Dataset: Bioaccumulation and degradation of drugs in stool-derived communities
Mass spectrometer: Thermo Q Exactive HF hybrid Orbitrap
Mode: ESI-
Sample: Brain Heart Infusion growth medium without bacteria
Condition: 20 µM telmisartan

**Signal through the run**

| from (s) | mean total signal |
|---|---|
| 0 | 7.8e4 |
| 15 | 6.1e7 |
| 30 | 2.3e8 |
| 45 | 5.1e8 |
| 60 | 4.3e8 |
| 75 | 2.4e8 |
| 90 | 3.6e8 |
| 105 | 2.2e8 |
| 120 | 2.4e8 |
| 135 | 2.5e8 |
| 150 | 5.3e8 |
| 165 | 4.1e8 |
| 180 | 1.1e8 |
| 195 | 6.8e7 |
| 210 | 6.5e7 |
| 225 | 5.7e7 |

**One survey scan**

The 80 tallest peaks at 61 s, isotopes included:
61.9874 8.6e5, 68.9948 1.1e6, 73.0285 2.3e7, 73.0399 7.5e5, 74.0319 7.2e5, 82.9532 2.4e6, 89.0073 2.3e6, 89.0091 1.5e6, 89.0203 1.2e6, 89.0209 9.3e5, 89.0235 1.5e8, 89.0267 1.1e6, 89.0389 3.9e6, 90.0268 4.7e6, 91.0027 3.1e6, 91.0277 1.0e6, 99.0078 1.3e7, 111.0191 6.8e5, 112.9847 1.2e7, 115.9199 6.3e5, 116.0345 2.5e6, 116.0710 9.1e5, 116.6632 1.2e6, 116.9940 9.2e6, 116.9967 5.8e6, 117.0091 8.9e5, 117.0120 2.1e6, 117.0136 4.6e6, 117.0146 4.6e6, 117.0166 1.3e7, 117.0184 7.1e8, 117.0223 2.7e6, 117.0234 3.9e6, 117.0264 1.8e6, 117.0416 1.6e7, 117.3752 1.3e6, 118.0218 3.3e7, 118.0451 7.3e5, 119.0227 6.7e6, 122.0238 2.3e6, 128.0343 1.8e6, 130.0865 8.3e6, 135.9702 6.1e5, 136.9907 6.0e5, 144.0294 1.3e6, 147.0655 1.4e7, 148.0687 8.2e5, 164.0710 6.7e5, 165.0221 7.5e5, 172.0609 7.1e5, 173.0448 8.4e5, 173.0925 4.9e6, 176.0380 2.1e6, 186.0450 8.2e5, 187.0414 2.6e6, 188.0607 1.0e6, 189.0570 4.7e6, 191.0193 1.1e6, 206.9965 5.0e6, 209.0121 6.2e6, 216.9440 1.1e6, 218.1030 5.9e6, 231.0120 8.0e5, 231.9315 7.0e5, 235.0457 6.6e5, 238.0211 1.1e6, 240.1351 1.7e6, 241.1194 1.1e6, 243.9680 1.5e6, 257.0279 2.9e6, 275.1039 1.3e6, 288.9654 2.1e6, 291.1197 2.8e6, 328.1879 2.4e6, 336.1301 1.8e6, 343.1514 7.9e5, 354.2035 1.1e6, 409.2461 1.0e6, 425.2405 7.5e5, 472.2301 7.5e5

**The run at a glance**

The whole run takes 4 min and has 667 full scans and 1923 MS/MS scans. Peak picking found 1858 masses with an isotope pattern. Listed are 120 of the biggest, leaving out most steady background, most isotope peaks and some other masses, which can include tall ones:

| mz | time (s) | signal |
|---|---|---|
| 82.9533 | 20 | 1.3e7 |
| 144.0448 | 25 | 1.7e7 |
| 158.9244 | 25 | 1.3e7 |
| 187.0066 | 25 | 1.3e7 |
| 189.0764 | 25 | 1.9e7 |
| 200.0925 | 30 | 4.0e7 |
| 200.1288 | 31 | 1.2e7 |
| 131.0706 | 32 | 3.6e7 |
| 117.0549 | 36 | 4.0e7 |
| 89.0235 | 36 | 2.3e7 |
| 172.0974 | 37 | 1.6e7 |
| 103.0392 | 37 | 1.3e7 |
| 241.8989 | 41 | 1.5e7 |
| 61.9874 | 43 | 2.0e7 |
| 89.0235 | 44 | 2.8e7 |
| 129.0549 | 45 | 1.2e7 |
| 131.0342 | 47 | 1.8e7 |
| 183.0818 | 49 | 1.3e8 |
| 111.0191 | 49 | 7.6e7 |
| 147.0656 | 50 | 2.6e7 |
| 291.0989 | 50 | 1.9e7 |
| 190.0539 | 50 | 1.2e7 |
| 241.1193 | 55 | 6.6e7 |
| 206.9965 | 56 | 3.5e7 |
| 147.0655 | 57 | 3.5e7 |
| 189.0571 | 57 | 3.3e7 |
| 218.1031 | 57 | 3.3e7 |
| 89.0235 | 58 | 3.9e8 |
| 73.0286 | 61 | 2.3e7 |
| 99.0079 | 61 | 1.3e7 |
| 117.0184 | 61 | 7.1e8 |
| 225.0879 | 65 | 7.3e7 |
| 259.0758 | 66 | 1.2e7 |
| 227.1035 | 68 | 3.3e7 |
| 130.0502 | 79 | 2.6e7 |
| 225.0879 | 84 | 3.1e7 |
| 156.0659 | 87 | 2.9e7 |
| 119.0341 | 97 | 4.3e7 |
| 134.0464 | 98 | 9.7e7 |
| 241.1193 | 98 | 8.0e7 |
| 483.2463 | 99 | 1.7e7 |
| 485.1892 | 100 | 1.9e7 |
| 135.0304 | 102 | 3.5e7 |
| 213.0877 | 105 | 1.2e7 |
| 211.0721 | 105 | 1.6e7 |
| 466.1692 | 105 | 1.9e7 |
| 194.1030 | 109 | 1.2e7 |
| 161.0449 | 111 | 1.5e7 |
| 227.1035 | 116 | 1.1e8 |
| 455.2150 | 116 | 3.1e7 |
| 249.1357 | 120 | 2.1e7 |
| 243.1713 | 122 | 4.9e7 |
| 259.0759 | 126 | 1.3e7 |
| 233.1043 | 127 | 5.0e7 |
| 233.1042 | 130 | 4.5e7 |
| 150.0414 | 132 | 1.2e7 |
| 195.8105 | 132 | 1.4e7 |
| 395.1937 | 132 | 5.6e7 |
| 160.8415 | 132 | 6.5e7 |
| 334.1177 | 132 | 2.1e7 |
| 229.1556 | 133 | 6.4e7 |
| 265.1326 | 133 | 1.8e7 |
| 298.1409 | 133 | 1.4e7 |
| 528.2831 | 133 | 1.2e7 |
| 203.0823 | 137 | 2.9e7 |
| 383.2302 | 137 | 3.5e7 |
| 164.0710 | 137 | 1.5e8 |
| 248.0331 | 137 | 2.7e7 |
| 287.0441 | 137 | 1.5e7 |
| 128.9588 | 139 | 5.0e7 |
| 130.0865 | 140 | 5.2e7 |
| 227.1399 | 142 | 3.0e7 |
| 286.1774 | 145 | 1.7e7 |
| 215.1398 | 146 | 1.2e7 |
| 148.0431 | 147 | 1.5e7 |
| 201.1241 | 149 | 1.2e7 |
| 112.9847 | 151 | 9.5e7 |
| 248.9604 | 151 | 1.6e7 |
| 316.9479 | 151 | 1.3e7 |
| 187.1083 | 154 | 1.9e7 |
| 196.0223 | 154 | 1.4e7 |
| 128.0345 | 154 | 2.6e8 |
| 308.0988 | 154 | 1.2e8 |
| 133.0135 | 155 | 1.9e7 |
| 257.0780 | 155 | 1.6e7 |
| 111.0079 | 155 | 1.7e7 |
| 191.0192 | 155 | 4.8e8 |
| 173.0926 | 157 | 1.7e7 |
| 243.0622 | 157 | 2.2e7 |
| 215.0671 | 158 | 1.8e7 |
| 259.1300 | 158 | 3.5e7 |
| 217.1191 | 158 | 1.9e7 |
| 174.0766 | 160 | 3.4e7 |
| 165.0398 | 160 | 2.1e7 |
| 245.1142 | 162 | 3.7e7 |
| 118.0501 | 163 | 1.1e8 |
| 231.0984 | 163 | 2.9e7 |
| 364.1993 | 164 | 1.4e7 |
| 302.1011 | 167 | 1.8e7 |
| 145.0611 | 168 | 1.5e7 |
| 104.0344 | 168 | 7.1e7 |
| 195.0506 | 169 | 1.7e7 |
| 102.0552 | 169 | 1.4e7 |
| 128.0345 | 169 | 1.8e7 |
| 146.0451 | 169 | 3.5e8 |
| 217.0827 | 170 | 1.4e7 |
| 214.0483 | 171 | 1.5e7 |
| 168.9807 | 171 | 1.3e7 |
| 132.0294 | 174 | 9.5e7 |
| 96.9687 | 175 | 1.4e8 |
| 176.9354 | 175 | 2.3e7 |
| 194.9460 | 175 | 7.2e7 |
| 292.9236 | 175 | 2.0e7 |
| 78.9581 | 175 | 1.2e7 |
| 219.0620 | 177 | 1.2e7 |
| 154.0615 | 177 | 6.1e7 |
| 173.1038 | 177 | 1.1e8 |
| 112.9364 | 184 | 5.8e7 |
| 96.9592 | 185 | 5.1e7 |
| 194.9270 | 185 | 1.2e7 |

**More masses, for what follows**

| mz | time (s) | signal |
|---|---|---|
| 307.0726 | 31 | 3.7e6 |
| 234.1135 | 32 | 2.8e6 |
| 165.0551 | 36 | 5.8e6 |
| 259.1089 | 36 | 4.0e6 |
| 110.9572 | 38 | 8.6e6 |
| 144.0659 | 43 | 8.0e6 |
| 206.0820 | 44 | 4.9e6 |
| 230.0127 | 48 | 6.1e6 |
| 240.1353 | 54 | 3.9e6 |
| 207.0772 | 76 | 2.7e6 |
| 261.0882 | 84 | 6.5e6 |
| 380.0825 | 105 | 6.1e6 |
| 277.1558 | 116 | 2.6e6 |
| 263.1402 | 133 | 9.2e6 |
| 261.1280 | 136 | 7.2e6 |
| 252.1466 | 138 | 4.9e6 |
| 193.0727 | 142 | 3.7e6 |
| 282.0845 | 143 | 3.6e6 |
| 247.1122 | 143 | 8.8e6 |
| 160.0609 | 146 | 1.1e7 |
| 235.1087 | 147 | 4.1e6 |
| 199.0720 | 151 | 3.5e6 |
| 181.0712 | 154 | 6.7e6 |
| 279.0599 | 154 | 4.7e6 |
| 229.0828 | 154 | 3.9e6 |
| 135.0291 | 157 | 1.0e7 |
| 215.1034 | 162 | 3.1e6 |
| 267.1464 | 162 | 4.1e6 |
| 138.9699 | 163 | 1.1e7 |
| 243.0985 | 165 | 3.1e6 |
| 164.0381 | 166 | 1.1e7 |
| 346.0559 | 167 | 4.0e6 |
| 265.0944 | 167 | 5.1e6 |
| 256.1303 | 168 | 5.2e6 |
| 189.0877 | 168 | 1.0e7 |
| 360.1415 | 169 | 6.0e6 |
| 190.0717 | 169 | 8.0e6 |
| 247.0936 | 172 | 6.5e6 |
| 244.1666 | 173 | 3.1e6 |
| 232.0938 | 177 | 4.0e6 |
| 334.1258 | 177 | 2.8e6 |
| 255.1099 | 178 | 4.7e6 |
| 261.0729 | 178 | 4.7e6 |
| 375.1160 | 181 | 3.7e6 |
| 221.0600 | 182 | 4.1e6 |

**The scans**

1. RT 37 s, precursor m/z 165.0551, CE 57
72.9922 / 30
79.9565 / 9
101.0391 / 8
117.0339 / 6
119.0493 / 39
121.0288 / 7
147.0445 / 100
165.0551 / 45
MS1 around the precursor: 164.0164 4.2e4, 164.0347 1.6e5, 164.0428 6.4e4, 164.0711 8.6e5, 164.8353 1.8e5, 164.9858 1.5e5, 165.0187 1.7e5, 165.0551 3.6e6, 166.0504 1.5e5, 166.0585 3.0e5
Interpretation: Level 2: 3-phenyllactic acid | C9H10O3 | [M-H]- | O=C(O)C(O)Cc1ccccc1.
Peaks:
- 72.9922: C2HO3- loss of C7H8
- 101.0391: C8H5- loss of CH2O2 + H2O
- 117.0339: C8H5O- loss of CH4O2
- 119.0493: C8H7O- loss of CH2O2
- 147.0445: C9H7O2- loss of H2O
- 165.0551: precursor

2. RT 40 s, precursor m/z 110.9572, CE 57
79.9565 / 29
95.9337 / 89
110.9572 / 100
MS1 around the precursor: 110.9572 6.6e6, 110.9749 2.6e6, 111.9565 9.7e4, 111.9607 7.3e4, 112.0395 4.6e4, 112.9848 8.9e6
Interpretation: [M-H]- of CH4O2S2; best candidate, uncertain: (sulfanylsulfonyl)methane, CS(=O)(=O)S. Likely class: Sulfonyls.
Candidates for CH4O2S2 [M-H]-, with the chance of each:
- (sulfanylsulfonyl)methane, CS(=O)(=O)S, p=0.53
- sulfinosulfanylmethane, CSS(=O)O, p=0.14
- not listed, p=0.33

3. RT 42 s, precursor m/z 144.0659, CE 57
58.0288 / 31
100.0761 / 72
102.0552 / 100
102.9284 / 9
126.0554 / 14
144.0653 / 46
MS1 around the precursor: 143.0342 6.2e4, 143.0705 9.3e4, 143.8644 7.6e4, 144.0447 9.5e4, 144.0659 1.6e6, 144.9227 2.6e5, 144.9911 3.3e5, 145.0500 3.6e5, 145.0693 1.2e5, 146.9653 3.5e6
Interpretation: Likely 4-acetamidobutanoate, CC(=O)NCCCC(=O)O (C6H11NO3, [M-H]-). Likely class: Carboxylic acids and derivatives.
Peaks:
- 58.0288: C2H4NO- loss of C4H6O2
- 100.0761: C5H10NO- loss of CO2
- 102.0552: C4H8NO2- loss of C2H2O
- 126.0554: C6H8NO2- loss of H2O
- 144.0653: precursor
Candidates for C6H11NO3 [M-H]-, with the chance of each:
- 4-acetamidobutanoate, CC(=O)NCCCC(=O)O, p=0.89
- not listed, p=0.11

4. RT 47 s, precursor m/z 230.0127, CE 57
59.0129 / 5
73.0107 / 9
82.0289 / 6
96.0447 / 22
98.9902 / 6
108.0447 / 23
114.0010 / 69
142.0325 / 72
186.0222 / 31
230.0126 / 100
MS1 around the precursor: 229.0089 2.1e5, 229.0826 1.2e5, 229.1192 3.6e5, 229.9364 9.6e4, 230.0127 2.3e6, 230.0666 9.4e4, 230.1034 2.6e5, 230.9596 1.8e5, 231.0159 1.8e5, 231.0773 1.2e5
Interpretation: [M-H]- of C8H9NO5S; best candidate, uncertain: O=C(O)C1CSC2(C(=O)O)CCC(=O)N12.
Peaks:
- 59.0129: C2H3O2-
- 73.0107: C3H5S-
- 82.0289: C4H4NO-
- 96.0447: C5H6NO-
- 98.9902: C4H3OS-
- 108.0447: C6H6NO-
- 114.0010: C4H4NOS-
- 142.0325: C6H8NOS- loss of C2O4
- 186.0222: C7H8NO3S- loss of CO2
- 230.0126: precursor
Candidates for C8H9NO5S [M-H]-, with the chance of each:
- O=C(O)C1CSC2(C(=O)O)CCC(=O)N12, p=0.54
- not listed, p=0.46

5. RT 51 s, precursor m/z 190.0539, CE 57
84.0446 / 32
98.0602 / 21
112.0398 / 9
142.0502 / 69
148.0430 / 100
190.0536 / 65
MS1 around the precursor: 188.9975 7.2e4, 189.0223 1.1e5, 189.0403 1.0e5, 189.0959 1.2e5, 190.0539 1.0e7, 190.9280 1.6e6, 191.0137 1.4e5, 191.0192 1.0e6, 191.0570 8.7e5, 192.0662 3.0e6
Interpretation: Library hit: N-acetyl-dl-methionine; C7H13NO3S; [M-H]-; CSCCC(N=C(C)O)C(=O)O.
Peaks:
- 84.0446: C4H6NO-
- 98.0602: C5H8NO- loss of C2H4O2S
- 112.0398: C5H6NO2- loss of C2H6OS
- 142.0502: C6H8NO3- loss of CH4S
- 148.0430: C5H10NO2S- loss of C2H2O
- 190.0536: precursor

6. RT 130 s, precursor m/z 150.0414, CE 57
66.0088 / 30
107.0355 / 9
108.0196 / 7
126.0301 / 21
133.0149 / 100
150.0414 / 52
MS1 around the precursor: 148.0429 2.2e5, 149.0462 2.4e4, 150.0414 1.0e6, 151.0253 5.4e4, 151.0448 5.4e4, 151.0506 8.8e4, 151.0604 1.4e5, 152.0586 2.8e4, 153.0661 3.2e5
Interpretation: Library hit: guanine; C5H5N5O; [M-H]-; N=c1nc(O)c2nc[nH]c2[nH]1.
Peaks:
- 107.0355: C4H3N4- loss of HNCO
- 108.0196: C4H2N3O- loss of CH2N2
- 150.0414: precursor

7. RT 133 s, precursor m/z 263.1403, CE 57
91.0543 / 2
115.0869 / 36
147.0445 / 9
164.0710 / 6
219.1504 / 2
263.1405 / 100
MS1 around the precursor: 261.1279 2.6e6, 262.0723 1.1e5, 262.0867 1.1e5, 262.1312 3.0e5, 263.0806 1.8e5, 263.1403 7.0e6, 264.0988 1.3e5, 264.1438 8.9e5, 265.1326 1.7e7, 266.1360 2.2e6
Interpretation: Putatively Valylphenylalanine (C14H20N2O3, [M-H]-): CC(C)C(N)C(=O)NC(Cc1ccccc1)C(=O)O.
Peaks:
- 91.0543: C7H7- (*Cc1ccccc1)
- 115.0869: C5H11N2O- (*NC(=O)C(N)C(C)C)
- 147.0445: C9H7O2- (*C(Cc1ccccc1)C(=O)O)
- 164.0710: C9H10NO2- (*NC(Cc1ccccc1)C(=O)O)
- 219.1504: C13H19N2O- loss of CO2
- 263.1405: precursor

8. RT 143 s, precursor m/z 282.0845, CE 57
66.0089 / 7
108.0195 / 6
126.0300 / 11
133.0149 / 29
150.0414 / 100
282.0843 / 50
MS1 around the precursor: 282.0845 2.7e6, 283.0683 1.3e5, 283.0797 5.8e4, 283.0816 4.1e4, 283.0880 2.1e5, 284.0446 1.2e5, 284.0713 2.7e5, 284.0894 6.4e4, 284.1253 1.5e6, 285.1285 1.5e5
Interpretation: Guanosine, C10H13N5O5, [M-H]-, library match (level 2). SMILES Nc1nc(=O)c2ncn(C3OC(CO)C(O)C3O)c2[nH]1. Belongs to Purine nucleosides.
Peaks:
- 108.0195: C4H2N3O-
- 126.0300: C4H4N3O2-
- 150.0414: C5H4N5O- (*n1cnc2c(=O)nc(N)[nH]c21)
- 282.0843: precursor

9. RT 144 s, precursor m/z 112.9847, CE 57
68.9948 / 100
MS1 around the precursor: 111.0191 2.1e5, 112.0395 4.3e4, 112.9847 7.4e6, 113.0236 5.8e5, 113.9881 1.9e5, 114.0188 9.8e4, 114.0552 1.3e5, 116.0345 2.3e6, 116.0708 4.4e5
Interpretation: Likely Trifluoroacetic acid, O=C(O)C(F)(F)F (C2HF3O2, [M-H]-). Likely class: Carboxylic acids and derivatives.
Peaks:
- 68.9948: CF3- loss of CO2
Candidates for C2HF3O2 [M-H]-, with the chance of each:
- Trifluoroacetic acid, O=C(O)C(F)(F)F, p=0.82
- not listed, p=0.18

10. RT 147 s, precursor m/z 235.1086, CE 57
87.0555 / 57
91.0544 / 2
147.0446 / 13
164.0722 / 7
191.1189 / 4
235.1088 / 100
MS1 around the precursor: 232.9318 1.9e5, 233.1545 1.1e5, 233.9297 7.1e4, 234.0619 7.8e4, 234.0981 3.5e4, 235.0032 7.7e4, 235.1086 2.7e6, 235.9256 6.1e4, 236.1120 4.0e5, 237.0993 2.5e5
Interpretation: [M-H]- of Ala-phe (C12H16N2O3); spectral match. CC(N)C(=O)NC(Cc1ccccc1)C(=O)O.
Peaks:
- 87.0555: C3H7N2O-
- 91.0544: C7H7- (*Cc1ccccc1)
- 147.0446: C9H7O2- (*C(Cc1ccccc1)C(=O)O)
- 164.0722: C9H10NO2- (*NC(Cc1ccccc1)C(=O)O)
- 191.1189: C11H15N2O- loss of CO2
- 235.1088: precursor

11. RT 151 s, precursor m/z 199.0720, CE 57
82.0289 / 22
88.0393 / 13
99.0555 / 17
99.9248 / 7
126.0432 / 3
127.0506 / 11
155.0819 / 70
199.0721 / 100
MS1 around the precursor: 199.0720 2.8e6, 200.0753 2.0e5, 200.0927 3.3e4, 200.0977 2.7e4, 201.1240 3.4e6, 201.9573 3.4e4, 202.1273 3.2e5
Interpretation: Likely 2-[[(2S)-5-oxopyrrolidine-2-carbonyl]amino]propanoic acid, CC(NC(=O)C1CCC(=O)N1)C(=O)O or a close isomer (C8H12N2O4, [M-H]-). Likely class: Carboxylic acids and derivatives.
Peaks:
- 82.0289: C4H4NO-
- 88.0393: C3H6NO2-
- 99.0555: C4H7N2O-
- 127.0506: C5H7N2O2- loss of C3H4O2
- 155.0819: C7H11N2O2- loss of CO2
- 199.0721: precursor

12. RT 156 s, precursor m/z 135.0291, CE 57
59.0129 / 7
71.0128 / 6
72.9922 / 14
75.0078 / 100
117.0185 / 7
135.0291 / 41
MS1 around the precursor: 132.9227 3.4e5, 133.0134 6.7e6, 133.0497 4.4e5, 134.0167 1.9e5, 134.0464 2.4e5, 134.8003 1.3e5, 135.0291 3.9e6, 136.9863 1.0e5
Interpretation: [M-H]- of Threonic acid (C4H8O5); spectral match. O=C(O)C(O)C(O)CO. Compound class: Organic oxygen compounds / Organooxygen compounds.
Peaks:
- 59.0129: C2H3O2- acetate or sugar cross-ring ion
- 71.0128: C3H3O2- loss of CH2O2 + H2O
- 72.9922: C2HO3- loss of C2H6O2
- 75.0078: C2H3O3- loss of C2H4O2
- 117.0185: C4H5O4- loss of H2O
- 135.0291: precursor

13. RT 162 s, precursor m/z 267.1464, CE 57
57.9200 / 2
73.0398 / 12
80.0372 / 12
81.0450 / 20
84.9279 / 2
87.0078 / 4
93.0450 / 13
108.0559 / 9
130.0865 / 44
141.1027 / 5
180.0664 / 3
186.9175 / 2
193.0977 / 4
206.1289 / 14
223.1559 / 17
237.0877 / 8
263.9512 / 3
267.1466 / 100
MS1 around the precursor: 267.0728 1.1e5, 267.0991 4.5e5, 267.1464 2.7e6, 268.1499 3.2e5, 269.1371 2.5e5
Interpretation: [M-H]- of C12H20N4O3; a weak lead is Histidinyl-Leucine, CC(C)CC(NC(=O)C(N)Cc1c[nH]cn1)C(=O)O or something close to it. Likely class: Carboxylic acids and derivatives.
Peaks:
- 73.0398: C2H5N2O-
- 81.0450: C4H5N2-
- 87.0078: C3H3O3-
- 93.0450: C5H5N2-
- 108.0559: C5H6N3-
- 130.0865: C6H12NO2-
- 141.1027: C7H13N2O-
- 180.0664: C9H10NO3- loss of C3H9N3
- 193.0977: C10H13N2O2- loss of C2H6N2O
- 206.1289: C11H16N3O- loss of CH3NO2
- 223.1559: C11H19N4O- loss of CO2
- 267.1466: precursor
Candidates for C12H20N4O3 [M-H]-, with the chance of each:
- Histidinyl-Leucine, CC(C)CC(NC(=O)C(N)Cc1c[nH]cn1)C(=O)O, p=0.26
- Histidinyl-Isoleucine, CCC(C)C(NC(=O)C(N)Cc1c[nH]cn1)C(=O)O, p=0.16
- not listed, p=0.58

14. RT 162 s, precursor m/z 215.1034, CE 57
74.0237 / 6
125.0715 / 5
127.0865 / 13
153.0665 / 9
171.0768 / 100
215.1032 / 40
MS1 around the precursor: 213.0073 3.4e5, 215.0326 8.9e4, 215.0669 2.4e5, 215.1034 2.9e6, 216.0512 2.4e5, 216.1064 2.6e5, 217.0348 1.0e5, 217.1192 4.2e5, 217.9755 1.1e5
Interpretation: Likely prolylthreonine, CC(O)C(NC(=O)C1CCCN1)C(=O)O or a close isomer (C9H16N2O4, [M-H]-). Likely class: Carboxylic acids and derivatives.
Peaks:
- 74.0237: C2H4NO2-
- 125.0715: C6H9N2O- loss of C3H6O3
- 127.0865: C6H11N2O- loss of C3H4O3
- 153.0665: C7H9N2O2- loss of C2H6O2
- 171.0768: C7H11N2O3- loss of C2H4O
- 215.1032: precursor

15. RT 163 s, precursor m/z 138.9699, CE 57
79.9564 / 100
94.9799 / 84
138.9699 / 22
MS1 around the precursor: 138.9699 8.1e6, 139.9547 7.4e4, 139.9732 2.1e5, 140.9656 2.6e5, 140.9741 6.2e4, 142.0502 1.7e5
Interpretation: Likely Sulfoacetic acid, O=C(O)CS(=O)(=O)O (C2H4O5S, [M-H]-). Likely class: Organic sulfonic acids and derivatives.
Peaks:
- 94.9799: CH3O3S- loss of CO2
- 138.9699: precursor
Candidates for C2H4O5S [M-H]-, with the chance of each:
- Sulfoacetic acid, O=C(O)CS(=O)(=O)O, p=0.80
- not listed, p=0.20

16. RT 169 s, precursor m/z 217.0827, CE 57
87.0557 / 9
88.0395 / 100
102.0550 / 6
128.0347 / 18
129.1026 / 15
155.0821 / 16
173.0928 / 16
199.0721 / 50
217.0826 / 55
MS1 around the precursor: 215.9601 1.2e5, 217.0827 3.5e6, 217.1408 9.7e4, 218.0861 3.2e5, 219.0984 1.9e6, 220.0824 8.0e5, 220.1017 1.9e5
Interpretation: Likely Alanine glutamate, CC(N)C(=O)NC(CCC(=O)O)C(=O)O or a close isomer (C8H14N2O5, [M-H]-). Likely class: Carboxylic acids and derivatives.
Peaks:
- 87.0557: C3H7N2O-
- 88.0395: C3H6NO2-
- 102.0550: C4H8NO2-
- 128.0347: C5H6NO3- loss of C3H7NO2
- 129.1026: C6H13N2O- loss of C2O4
- 155.0821: C7H11N2O2- loss of CH2O3
- 173.0928: C7H13N2O3- loss of CO2
- 199.0721: C8H11N2O4- loss of H2O
- 217.0826: precursor

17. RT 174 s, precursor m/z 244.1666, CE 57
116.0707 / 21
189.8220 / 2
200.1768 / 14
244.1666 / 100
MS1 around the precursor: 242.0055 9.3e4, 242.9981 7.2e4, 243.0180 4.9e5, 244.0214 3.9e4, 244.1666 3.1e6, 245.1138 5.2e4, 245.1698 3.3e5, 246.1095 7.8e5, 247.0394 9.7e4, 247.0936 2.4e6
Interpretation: [M-H]- of C11H23N3O3; a weak lead is Lysylvaline, CC(C)C(NC(=O)C(N)CCCCN)C(=O)O or something close to it.
Peaks:
- 116.0707: C5H10NO2-
- 200.1768: C10H22N3O- loss of CO2
- 244.1666: precursor

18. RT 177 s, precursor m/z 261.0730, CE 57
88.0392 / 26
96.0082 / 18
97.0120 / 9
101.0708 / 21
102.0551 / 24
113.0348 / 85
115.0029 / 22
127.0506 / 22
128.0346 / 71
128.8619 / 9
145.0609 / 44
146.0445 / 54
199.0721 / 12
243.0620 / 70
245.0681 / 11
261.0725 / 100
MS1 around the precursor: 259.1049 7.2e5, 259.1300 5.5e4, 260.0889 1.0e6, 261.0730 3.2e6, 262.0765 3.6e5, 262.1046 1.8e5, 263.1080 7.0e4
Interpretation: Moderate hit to Asp-Glu, NC(CC(=O)O)C(=O)NC(CCC(=O)O)C(=O)O; C9H14N2O7 as [M-H]-. The formula is firmer than the structure.
Peaks:
- 96.0082: C4H2NO2-
- 102.0551: C4H8NO2-
- 113.0348: C4H5N2O2-
- 128.0346: C5H6NO3-
- 146.0445: C5H8NO4-
- 199.0721: C8H11N2O4- loss of CH2O3
- 243.0620: C9H11N2O6- loss of H2O
- 261.0725: precursor

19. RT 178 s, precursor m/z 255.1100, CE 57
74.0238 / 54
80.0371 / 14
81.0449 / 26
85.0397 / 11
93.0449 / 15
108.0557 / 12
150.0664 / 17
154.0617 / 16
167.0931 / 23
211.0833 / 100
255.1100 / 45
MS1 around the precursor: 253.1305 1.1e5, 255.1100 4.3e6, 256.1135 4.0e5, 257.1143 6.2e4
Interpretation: Likely Histidylthreonine, CC(O)C(NC(=O)C(N)Cc1c[nH]cn1)C(=O)O or a close isomer (C10H16N4O4, [M-H]-).
Peaks:
- 74.0238: C2H4NO2-
- 81.0449: C4H5N2-
- 85.0397: C3H5N2O-
- 93.0449: C5H5N2-
- 108.0557: C5H6N3-
- 150.0664: C7H8N3O-
- 154.0617: C6H8N3O2-
- 167.0931: C7H11N4O- loss of C3H4O3
- 211.0833: C8H11N4O3- loss of C2H4O
- 255.1100: precursor

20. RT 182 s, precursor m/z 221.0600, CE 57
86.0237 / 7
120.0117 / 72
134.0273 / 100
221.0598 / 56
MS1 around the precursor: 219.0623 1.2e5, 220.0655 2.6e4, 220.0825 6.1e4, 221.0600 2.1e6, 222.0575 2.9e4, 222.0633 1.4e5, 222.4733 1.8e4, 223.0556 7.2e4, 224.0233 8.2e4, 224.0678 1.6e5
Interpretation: Best structure, with high confidence: Cystathionine, NC(CCSCC(N)C(=O)O)C(=O)O (C7H14N2O4S, [M-H]-). Likely class: Carboxylic acids and derivatives.
Peaks:
- 86.0237: C3H4NO2-
- 120.0117: C3H6NO2S-
- 134.0273: C4H8NO2S- loss of C3H5NO2
- 221.0598: precursor
Candidates for C7H14N2O4S [M-H]-, with the chance of each:
- Cystathionine, NC(CCSCC(N)C(=O)O)C(=O)O, p=0.96
- not listed, p=0.04

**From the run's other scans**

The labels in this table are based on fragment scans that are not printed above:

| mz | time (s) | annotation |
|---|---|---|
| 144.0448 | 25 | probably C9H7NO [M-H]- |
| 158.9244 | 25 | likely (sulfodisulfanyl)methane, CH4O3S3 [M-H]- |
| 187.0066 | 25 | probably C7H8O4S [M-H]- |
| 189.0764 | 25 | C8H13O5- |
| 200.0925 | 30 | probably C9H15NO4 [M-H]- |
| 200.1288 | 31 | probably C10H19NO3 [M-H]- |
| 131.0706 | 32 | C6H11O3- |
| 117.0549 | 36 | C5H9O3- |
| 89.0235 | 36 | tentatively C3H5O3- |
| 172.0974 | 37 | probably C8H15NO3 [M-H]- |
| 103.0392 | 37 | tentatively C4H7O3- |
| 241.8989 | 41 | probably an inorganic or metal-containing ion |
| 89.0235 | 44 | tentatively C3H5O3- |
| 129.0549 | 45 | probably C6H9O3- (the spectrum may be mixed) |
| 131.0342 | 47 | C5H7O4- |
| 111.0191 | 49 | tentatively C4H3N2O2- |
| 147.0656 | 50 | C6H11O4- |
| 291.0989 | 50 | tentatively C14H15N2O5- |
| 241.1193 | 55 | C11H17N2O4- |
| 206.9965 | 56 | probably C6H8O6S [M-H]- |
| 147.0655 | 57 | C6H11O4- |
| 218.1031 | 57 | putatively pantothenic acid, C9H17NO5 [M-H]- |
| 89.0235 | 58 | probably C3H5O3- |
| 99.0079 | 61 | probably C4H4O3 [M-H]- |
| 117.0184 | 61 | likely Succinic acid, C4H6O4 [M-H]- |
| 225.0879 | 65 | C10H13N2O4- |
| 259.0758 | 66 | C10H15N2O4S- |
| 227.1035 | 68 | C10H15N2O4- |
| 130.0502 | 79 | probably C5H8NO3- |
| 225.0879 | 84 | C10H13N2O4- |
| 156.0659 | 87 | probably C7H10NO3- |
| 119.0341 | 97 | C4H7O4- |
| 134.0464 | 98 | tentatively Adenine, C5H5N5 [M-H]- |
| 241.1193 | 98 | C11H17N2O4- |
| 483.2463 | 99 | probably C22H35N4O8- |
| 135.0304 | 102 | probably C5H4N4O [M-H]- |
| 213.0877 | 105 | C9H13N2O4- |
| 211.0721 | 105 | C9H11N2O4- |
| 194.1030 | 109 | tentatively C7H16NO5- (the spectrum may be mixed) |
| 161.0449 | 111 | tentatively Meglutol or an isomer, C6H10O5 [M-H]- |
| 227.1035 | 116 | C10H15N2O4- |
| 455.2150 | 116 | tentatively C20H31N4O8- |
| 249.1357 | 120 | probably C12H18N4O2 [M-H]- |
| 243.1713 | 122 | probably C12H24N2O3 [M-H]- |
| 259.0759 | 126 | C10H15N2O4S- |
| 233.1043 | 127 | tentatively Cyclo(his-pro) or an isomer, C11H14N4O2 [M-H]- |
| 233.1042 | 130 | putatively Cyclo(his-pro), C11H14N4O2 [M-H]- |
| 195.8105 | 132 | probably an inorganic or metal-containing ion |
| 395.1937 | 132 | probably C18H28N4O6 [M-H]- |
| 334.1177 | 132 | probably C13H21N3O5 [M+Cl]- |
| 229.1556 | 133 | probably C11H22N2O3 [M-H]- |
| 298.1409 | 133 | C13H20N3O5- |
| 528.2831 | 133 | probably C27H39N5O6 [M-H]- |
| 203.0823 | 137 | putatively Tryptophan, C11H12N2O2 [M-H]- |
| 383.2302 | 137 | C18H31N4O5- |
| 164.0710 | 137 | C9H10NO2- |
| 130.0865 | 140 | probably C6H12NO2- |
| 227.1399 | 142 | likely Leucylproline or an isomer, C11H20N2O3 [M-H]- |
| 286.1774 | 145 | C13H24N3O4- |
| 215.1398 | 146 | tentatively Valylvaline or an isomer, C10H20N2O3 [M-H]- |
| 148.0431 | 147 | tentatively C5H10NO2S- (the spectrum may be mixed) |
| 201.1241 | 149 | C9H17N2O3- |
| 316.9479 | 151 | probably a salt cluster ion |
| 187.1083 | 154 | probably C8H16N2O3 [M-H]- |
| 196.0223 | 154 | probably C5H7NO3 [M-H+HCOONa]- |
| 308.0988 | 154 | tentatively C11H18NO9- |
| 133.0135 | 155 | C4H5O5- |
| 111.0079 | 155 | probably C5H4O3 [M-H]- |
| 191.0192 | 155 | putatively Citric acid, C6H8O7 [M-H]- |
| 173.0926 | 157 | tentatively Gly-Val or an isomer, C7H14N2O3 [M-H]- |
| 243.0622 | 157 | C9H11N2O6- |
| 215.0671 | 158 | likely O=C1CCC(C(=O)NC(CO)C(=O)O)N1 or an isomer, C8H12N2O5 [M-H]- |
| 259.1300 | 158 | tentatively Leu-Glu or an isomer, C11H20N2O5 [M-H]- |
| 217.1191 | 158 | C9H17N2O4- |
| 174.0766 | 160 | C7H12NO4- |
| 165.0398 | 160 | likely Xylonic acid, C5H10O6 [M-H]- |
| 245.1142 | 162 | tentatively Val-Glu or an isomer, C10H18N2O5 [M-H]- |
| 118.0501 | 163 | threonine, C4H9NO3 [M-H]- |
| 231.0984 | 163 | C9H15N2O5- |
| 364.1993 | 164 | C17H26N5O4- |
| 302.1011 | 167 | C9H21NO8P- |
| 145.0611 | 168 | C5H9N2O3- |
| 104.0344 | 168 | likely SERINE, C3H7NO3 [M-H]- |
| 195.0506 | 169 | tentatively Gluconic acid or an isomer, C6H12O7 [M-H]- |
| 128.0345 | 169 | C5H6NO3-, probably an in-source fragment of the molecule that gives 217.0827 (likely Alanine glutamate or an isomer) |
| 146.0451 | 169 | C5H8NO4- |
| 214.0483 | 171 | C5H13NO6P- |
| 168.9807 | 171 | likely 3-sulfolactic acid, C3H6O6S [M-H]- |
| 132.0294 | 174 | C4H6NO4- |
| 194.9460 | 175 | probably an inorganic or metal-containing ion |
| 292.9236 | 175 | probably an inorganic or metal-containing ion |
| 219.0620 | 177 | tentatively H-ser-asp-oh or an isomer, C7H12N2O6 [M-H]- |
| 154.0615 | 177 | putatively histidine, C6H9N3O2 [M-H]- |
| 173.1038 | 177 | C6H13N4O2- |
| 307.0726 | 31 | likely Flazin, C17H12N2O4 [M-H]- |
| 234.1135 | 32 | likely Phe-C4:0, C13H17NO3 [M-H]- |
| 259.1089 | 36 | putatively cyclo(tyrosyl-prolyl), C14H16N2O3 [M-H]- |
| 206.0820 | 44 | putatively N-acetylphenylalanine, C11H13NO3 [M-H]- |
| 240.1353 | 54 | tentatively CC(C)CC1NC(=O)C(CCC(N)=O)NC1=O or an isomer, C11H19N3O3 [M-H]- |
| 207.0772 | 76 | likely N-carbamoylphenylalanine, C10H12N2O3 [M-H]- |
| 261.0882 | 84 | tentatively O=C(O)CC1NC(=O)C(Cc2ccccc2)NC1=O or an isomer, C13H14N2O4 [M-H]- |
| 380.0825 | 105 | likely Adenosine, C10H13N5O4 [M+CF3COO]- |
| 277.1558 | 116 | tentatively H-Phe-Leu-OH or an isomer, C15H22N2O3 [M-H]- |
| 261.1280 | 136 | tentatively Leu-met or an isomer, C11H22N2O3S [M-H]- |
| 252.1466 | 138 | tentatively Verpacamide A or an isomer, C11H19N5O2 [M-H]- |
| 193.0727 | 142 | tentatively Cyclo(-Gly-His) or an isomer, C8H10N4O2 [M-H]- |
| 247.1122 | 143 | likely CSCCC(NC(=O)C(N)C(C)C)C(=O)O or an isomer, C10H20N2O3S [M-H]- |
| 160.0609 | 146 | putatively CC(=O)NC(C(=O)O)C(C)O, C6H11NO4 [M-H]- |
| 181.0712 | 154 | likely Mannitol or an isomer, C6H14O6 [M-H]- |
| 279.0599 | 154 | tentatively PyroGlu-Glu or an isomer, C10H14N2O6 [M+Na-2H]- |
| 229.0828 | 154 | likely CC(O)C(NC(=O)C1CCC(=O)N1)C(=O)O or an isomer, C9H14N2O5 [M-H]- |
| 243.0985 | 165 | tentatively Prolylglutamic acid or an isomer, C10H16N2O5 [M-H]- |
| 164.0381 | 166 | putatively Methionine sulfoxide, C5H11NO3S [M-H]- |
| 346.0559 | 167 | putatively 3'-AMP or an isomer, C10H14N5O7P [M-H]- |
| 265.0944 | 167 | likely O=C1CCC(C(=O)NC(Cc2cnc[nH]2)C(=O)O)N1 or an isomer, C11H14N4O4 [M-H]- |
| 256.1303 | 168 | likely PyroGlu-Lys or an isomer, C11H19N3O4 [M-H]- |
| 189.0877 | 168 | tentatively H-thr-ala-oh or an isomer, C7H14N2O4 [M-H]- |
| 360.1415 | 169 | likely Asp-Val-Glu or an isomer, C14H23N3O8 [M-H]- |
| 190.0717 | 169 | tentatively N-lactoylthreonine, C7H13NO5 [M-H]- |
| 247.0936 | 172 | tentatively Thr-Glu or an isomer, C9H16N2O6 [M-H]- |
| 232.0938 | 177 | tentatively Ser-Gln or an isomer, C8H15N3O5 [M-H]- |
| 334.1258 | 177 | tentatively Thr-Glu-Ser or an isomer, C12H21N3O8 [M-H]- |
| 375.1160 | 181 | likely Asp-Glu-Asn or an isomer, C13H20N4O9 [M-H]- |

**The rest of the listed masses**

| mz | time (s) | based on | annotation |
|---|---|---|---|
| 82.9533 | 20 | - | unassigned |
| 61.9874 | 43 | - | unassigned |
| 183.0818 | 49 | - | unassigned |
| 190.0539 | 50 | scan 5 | putatively N-acetyl-dl-methionine, C7H13NO3S [M-H]- |
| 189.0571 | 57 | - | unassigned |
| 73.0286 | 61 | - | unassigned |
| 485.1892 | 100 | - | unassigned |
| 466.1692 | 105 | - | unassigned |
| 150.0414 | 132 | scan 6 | putatively guanine, C5H5N5O [M-H]- |
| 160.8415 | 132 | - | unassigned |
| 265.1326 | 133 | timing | probably [M+Cl]- of the molecule that gives 229.1556 (C11H22N2O3) |
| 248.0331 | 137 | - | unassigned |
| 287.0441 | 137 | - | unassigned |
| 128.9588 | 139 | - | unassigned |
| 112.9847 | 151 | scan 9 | likely Trifluoroacetic acid, C2HF3O2 [M-H]-, usually a lab contaminant |
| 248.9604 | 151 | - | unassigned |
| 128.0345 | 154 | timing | probably [M-H]- of the molecule that gives 196.0223 (C5H7NO3) |
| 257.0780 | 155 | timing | probably [M-H]- of the molecule that gives 279.0599 (tentatively PyroGlu-Glu or an isomer) |
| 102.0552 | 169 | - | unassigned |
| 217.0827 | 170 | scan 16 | likely Alanine glutamate or an isomer, C8H14N2O5 [M-H]- |
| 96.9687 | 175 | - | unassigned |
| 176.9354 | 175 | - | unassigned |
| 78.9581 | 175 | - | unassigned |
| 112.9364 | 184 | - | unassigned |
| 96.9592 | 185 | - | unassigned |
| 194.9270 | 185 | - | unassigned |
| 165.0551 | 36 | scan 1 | putatively 3-phenyllactic acid, C9H10O3 [M-H]- |
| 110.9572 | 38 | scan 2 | tentatively (sulfanylsulfonyl)methane, CH4O2S2 [M-H]- |
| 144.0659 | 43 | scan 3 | likely 4-acetamidobutanoate, C6H11NO3 [M-H]- |
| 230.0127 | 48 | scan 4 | tentatively O=C(O)C1CSC2(C(=O)O)CCC(=O)N12, C8H9NO5S [M-H]- |
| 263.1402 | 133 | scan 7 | putatively Valylphenylalanine, C14H20N2O3 [M-H]- |
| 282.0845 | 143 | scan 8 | putatively Guanosine, C10H13N5O5 [M-H]- |
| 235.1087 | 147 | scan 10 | putatively Ala-phe, C12H16N2O3 [M-H]- |
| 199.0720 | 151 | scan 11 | likely 2-[[(2S)-5-oxopyrrolidine-2-carbonyl]amino]propanoic acid or an isomer, C8H12N2O4 [M-H]- |
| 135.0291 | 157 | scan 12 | putatively Threonic acid, C4H8O5 [M-H]- |
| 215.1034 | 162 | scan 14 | likely prolylthreonine or an isomer, C9H16N2O4 [M-H]- |
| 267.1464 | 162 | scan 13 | tentatively Histidinyl-Leucine or an isomer, C12H20N4O3 [M-H]- |
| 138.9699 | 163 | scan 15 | likely Sulfoacetic acid, C2H4O5S [M-H]- |
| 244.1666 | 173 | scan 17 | tentatively Lysylvaline or an isomer, C11H23N3O3 [M-H]- |
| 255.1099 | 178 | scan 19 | likely Histidylthreonine or an isomer, C10H16N4O4 [M-H]- |
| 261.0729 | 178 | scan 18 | tentatively Asp-Glu or an isomer, C9H14N2O7 [M-H]- |
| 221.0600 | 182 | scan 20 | Cystathionine, C7H14N2O4S [M-H]- |

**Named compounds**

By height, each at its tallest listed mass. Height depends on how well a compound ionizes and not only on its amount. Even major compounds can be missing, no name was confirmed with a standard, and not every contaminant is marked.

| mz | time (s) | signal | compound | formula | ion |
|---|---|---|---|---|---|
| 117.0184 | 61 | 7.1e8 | likely Succinic acid | C4H6O4 | [M-H]- |
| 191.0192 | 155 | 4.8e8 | putatively Citric acid | C6H8O7 | [M-H]- |
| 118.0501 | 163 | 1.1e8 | threonine | C4H9NO3 | [M-H]- |
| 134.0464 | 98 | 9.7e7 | tentatively Adenine | C5H5N5 | [M-H]- |
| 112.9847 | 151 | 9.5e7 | likely Trifluoroacetic acid, usually a lab contaminant | C2HF3O2 | [M-H]- |
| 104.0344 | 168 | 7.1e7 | likely SERINE | C3H7NO3 | [M-H]- |
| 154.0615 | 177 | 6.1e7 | putatively histidine | C6H9N3O2 | [M-H]- |
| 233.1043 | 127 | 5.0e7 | tentatively Cyclo(his-pro) or an isomer | C11H14N4O2 | [M-H]- |
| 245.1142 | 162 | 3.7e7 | tentatively Val-Glu or an isomer | C10H18N2O5 | [M-H]- |
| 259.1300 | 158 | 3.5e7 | tentatively Leu-Glu or an isomer | C11H20N2O5 | [M-H]- |
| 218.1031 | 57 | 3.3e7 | putatively pantothenic acid | C9H17NO5 | [M-H]- |
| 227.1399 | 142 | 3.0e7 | likely Leucylproline or an isomer | C11H20N2O3 | [M-H]- |
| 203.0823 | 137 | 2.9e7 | putatively Tryptophan | C11H12N2O2 | [M-H]- |
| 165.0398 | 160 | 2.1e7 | likely Xylonic acid | C5H10O6 | [M-H]- |
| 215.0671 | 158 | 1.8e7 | likely O=C1CCC(C(=O)NC(CO)C(=O)O)N1 or an isomer | C8H12N2O5 | [M-H]- |
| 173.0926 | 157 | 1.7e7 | tentatively Gly-Val or an isomer | C7H14N2O3 | [M-H]- |
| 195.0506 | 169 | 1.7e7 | tentatively Gluconic acid or an isomer | C6H12O7 | [M-H]- |
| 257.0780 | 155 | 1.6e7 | tentatively PyroGlu-Glu or an isomer | C10H14N2O6 | probably [M-H]- |
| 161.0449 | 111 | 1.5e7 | tentatively Meglutol or an isomer | C6H10O5 | [M-H]- |
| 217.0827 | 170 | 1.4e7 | likely Alanine glutamate or an isomer | C8H14N2O5 | [M-H]- |
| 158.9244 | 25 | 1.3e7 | likely (sulfodisulfanyl)methane | CH4O3S3 | [M-H]- |
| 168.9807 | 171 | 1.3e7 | likely 3-sulfolactic acid | C3H6O6S | [M-H]- |
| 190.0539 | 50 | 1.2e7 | putatively N-acetyl-dl-methionine | C7H13NO3S | [M-H]- |
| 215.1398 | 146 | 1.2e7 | tentatively Valylvaline or an isomer | C10H20N2O3 | [M-H]- |
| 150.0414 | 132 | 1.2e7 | putatively guanine | C5H5N5O | [M-H]- |
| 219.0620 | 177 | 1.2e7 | tentatively H-ser-asp-oh or an isomer | C7H12N2O6 | [M-H]- |
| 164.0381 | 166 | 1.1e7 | putatively Methionine sulfoxide | C5H11NO3S | [M-H]- |
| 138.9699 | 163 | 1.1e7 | likely Sulfoacetic acid | C2H4O5S | [M-H]- |
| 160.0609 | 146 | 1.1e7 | putatively CC(=O)NC(C(=O)O)C(C)O | C6H11NO4 | [M-H]- |
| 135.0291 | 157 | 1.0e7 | putatively Threonic acid | C4H8O5 | [M-H]- |
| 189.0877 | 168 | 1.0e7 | tentatively H-thr-ala-oh or an isomer | C7H14N2O4 | [M-H]- |
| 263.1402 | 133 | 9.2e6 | putatively Valylphenylalanine | C14H20N2O3 | [M-H]- |
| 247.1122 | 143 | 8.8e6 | likely CSCCC(NC(=O)C(N)C(C)C)C(=O)O or an isomer | C10H20N2O3S | [M-H]- |
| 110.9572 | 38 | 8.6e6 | tentatively (sulfanylsulfonyl)methane | CH4O2S2 | [M-H]- |
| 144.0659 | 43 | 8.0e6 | likely 4-acetamidobutanoate | C6H11NO3 | [M-H]- |
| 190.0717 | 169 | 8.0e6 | tentatively N-lactoylthreonine | C7H13NO5 | [M-H]- |
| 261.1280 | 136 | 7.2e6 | tentatively Leu-met or an isomer | C11H22N2O3S | [M-H]- |
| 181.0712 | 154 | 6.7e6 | likely Mannitol or an isomer | C6H14O6 | [M-H]- |
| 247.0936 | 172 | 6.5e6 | tentatively Thr-Glu or an isomer | C9H16N2O6 | [M-H]- |
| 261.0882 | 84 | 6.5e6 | tentatively O=C(O)CC1NC(=O)C(Cc2ccccc2)NC1=O or an isomer | C13H14N2O4 | [M-H]- |
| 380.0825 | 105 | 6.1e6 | likely Adenosine | C10H13N5O4 | [M+CF3COO]- |
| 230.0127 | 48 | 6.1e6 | tentatively O=C(O)C1CSC2(C(=O)O)CCC(=O)N12 | C8H9NO5S | [M-H]- |
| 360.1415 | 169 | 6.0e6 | likely Asp-Val-Glu or an isomer | C14H23N3O8 | [M-H]- |
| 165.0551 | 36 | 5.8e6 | putatively 3-phenyllactic acid | C9H10O3 | [M-H]- |
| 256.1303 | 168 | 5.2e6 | likely PyroGlu-Lys or an isomer | C11H19N3O4 | [M-H]- |
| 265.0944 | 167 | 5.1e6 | likely O=C1CCC(C(=O)NC(Cc2cnc[nH]2)C(=O)O)N1 or an isomer | C11H14N4O4 | [M-H]- |
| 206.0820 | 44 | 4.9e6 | putatively N-acetylphenylalanine | C11H13NO3 | [M-H]- |
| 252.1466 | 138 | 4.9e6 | tentatively Verpacamide A or an isomer | C11H19N5O2 | [M-H]- |
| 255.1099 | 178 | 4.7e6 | likely Histidylthreonine or an isomer | C10H16N4O4 | [M-H]- |
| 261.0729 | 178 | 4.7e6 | tentatively Asp-Glu or an isomer | C9H14N2O7 | [M-H]- |
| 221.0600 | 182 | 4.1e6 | Cystathionine | C7H14N2O4S | [M-H]- |
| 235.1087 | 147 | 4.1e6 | putatively Ala-phe | C12H16N2O3 | [M-H]- |
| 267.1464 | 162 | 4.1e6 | tentatively Histidinyl-Leucine or an isomer | C12H20N4O3 | [M-H]- |
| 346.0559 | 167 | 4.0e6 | putatively 3'-AMP or an isomer | C10H14N5O7P | [M-H]- |
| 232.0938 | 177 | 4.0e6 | tentatively Ser-Gln or an isomer | C8H15N3O5 | [M-H]- |
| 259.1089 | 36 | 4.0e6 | putatively cyclo(tyrosyl-prolyl) | C14H16N2O3 | [M-H]- |
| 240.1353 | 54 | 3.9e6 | tentatively CC(C)CC1NC(=O)C(CCC(N)=O)NC1=O or an isomer | C11H19N3O3 | [M-H]- |
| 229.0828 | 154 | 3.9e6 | likely CC(O)C(NC(=O)C1CCC(=O)N1)C(=O)O or an isomer | C9H14N2O5 | [M-H]- |
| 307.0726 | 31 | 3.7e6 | likely Flazin | C17H12N2O4 | [M-H]- |
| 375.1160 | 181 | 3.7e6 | likely Asp-Glu-Asn or an isomer | C13H20N4O9 | [M-H]- |
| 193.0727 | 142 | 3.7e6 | tentatively Cyclo(-Gly-His) or an isomer | C8H10N4O2 | [M-H]- |
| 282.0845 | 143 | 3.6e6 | putatively Guanosine | C10H13N5O5 | [M-H]- |
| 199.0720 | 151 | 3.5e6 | likely 2-[[(2S)-5-oxopyrrolidine-2-carbonyl]amino]propanoic acid or an isomer | C8H12N2O4 | [M-H]- |
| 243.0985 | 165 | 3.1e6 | tentatively Prolylglutamic acid or an isomer | C10H16N2O5 | [M-H]- |
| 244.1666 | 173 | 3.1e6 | tentatively Lysylvaline or an isomer | C11H23N3O3 | [M-H]- |
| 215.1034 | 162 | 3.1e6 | likely prolylthreonine or an isomer | C9H16N2O4 | [M-H]- |
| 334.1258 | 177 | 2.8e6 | tentatively Thr-Glu-Ser or an isomer | C12H21N3O8 | [M-H]- |
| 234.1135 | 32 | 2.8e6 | likely Phe-C4:0 | C13H17NO3 | [M-H]- |
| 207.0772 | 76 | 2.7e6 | likely N-carbamoylphenylalanine | C10H12N2O3 | [M-H]- |
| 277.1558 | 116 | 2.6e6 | tentatively H-Phe-Leu-OH or an isomer | C15H22N2O3 | [M-H]- |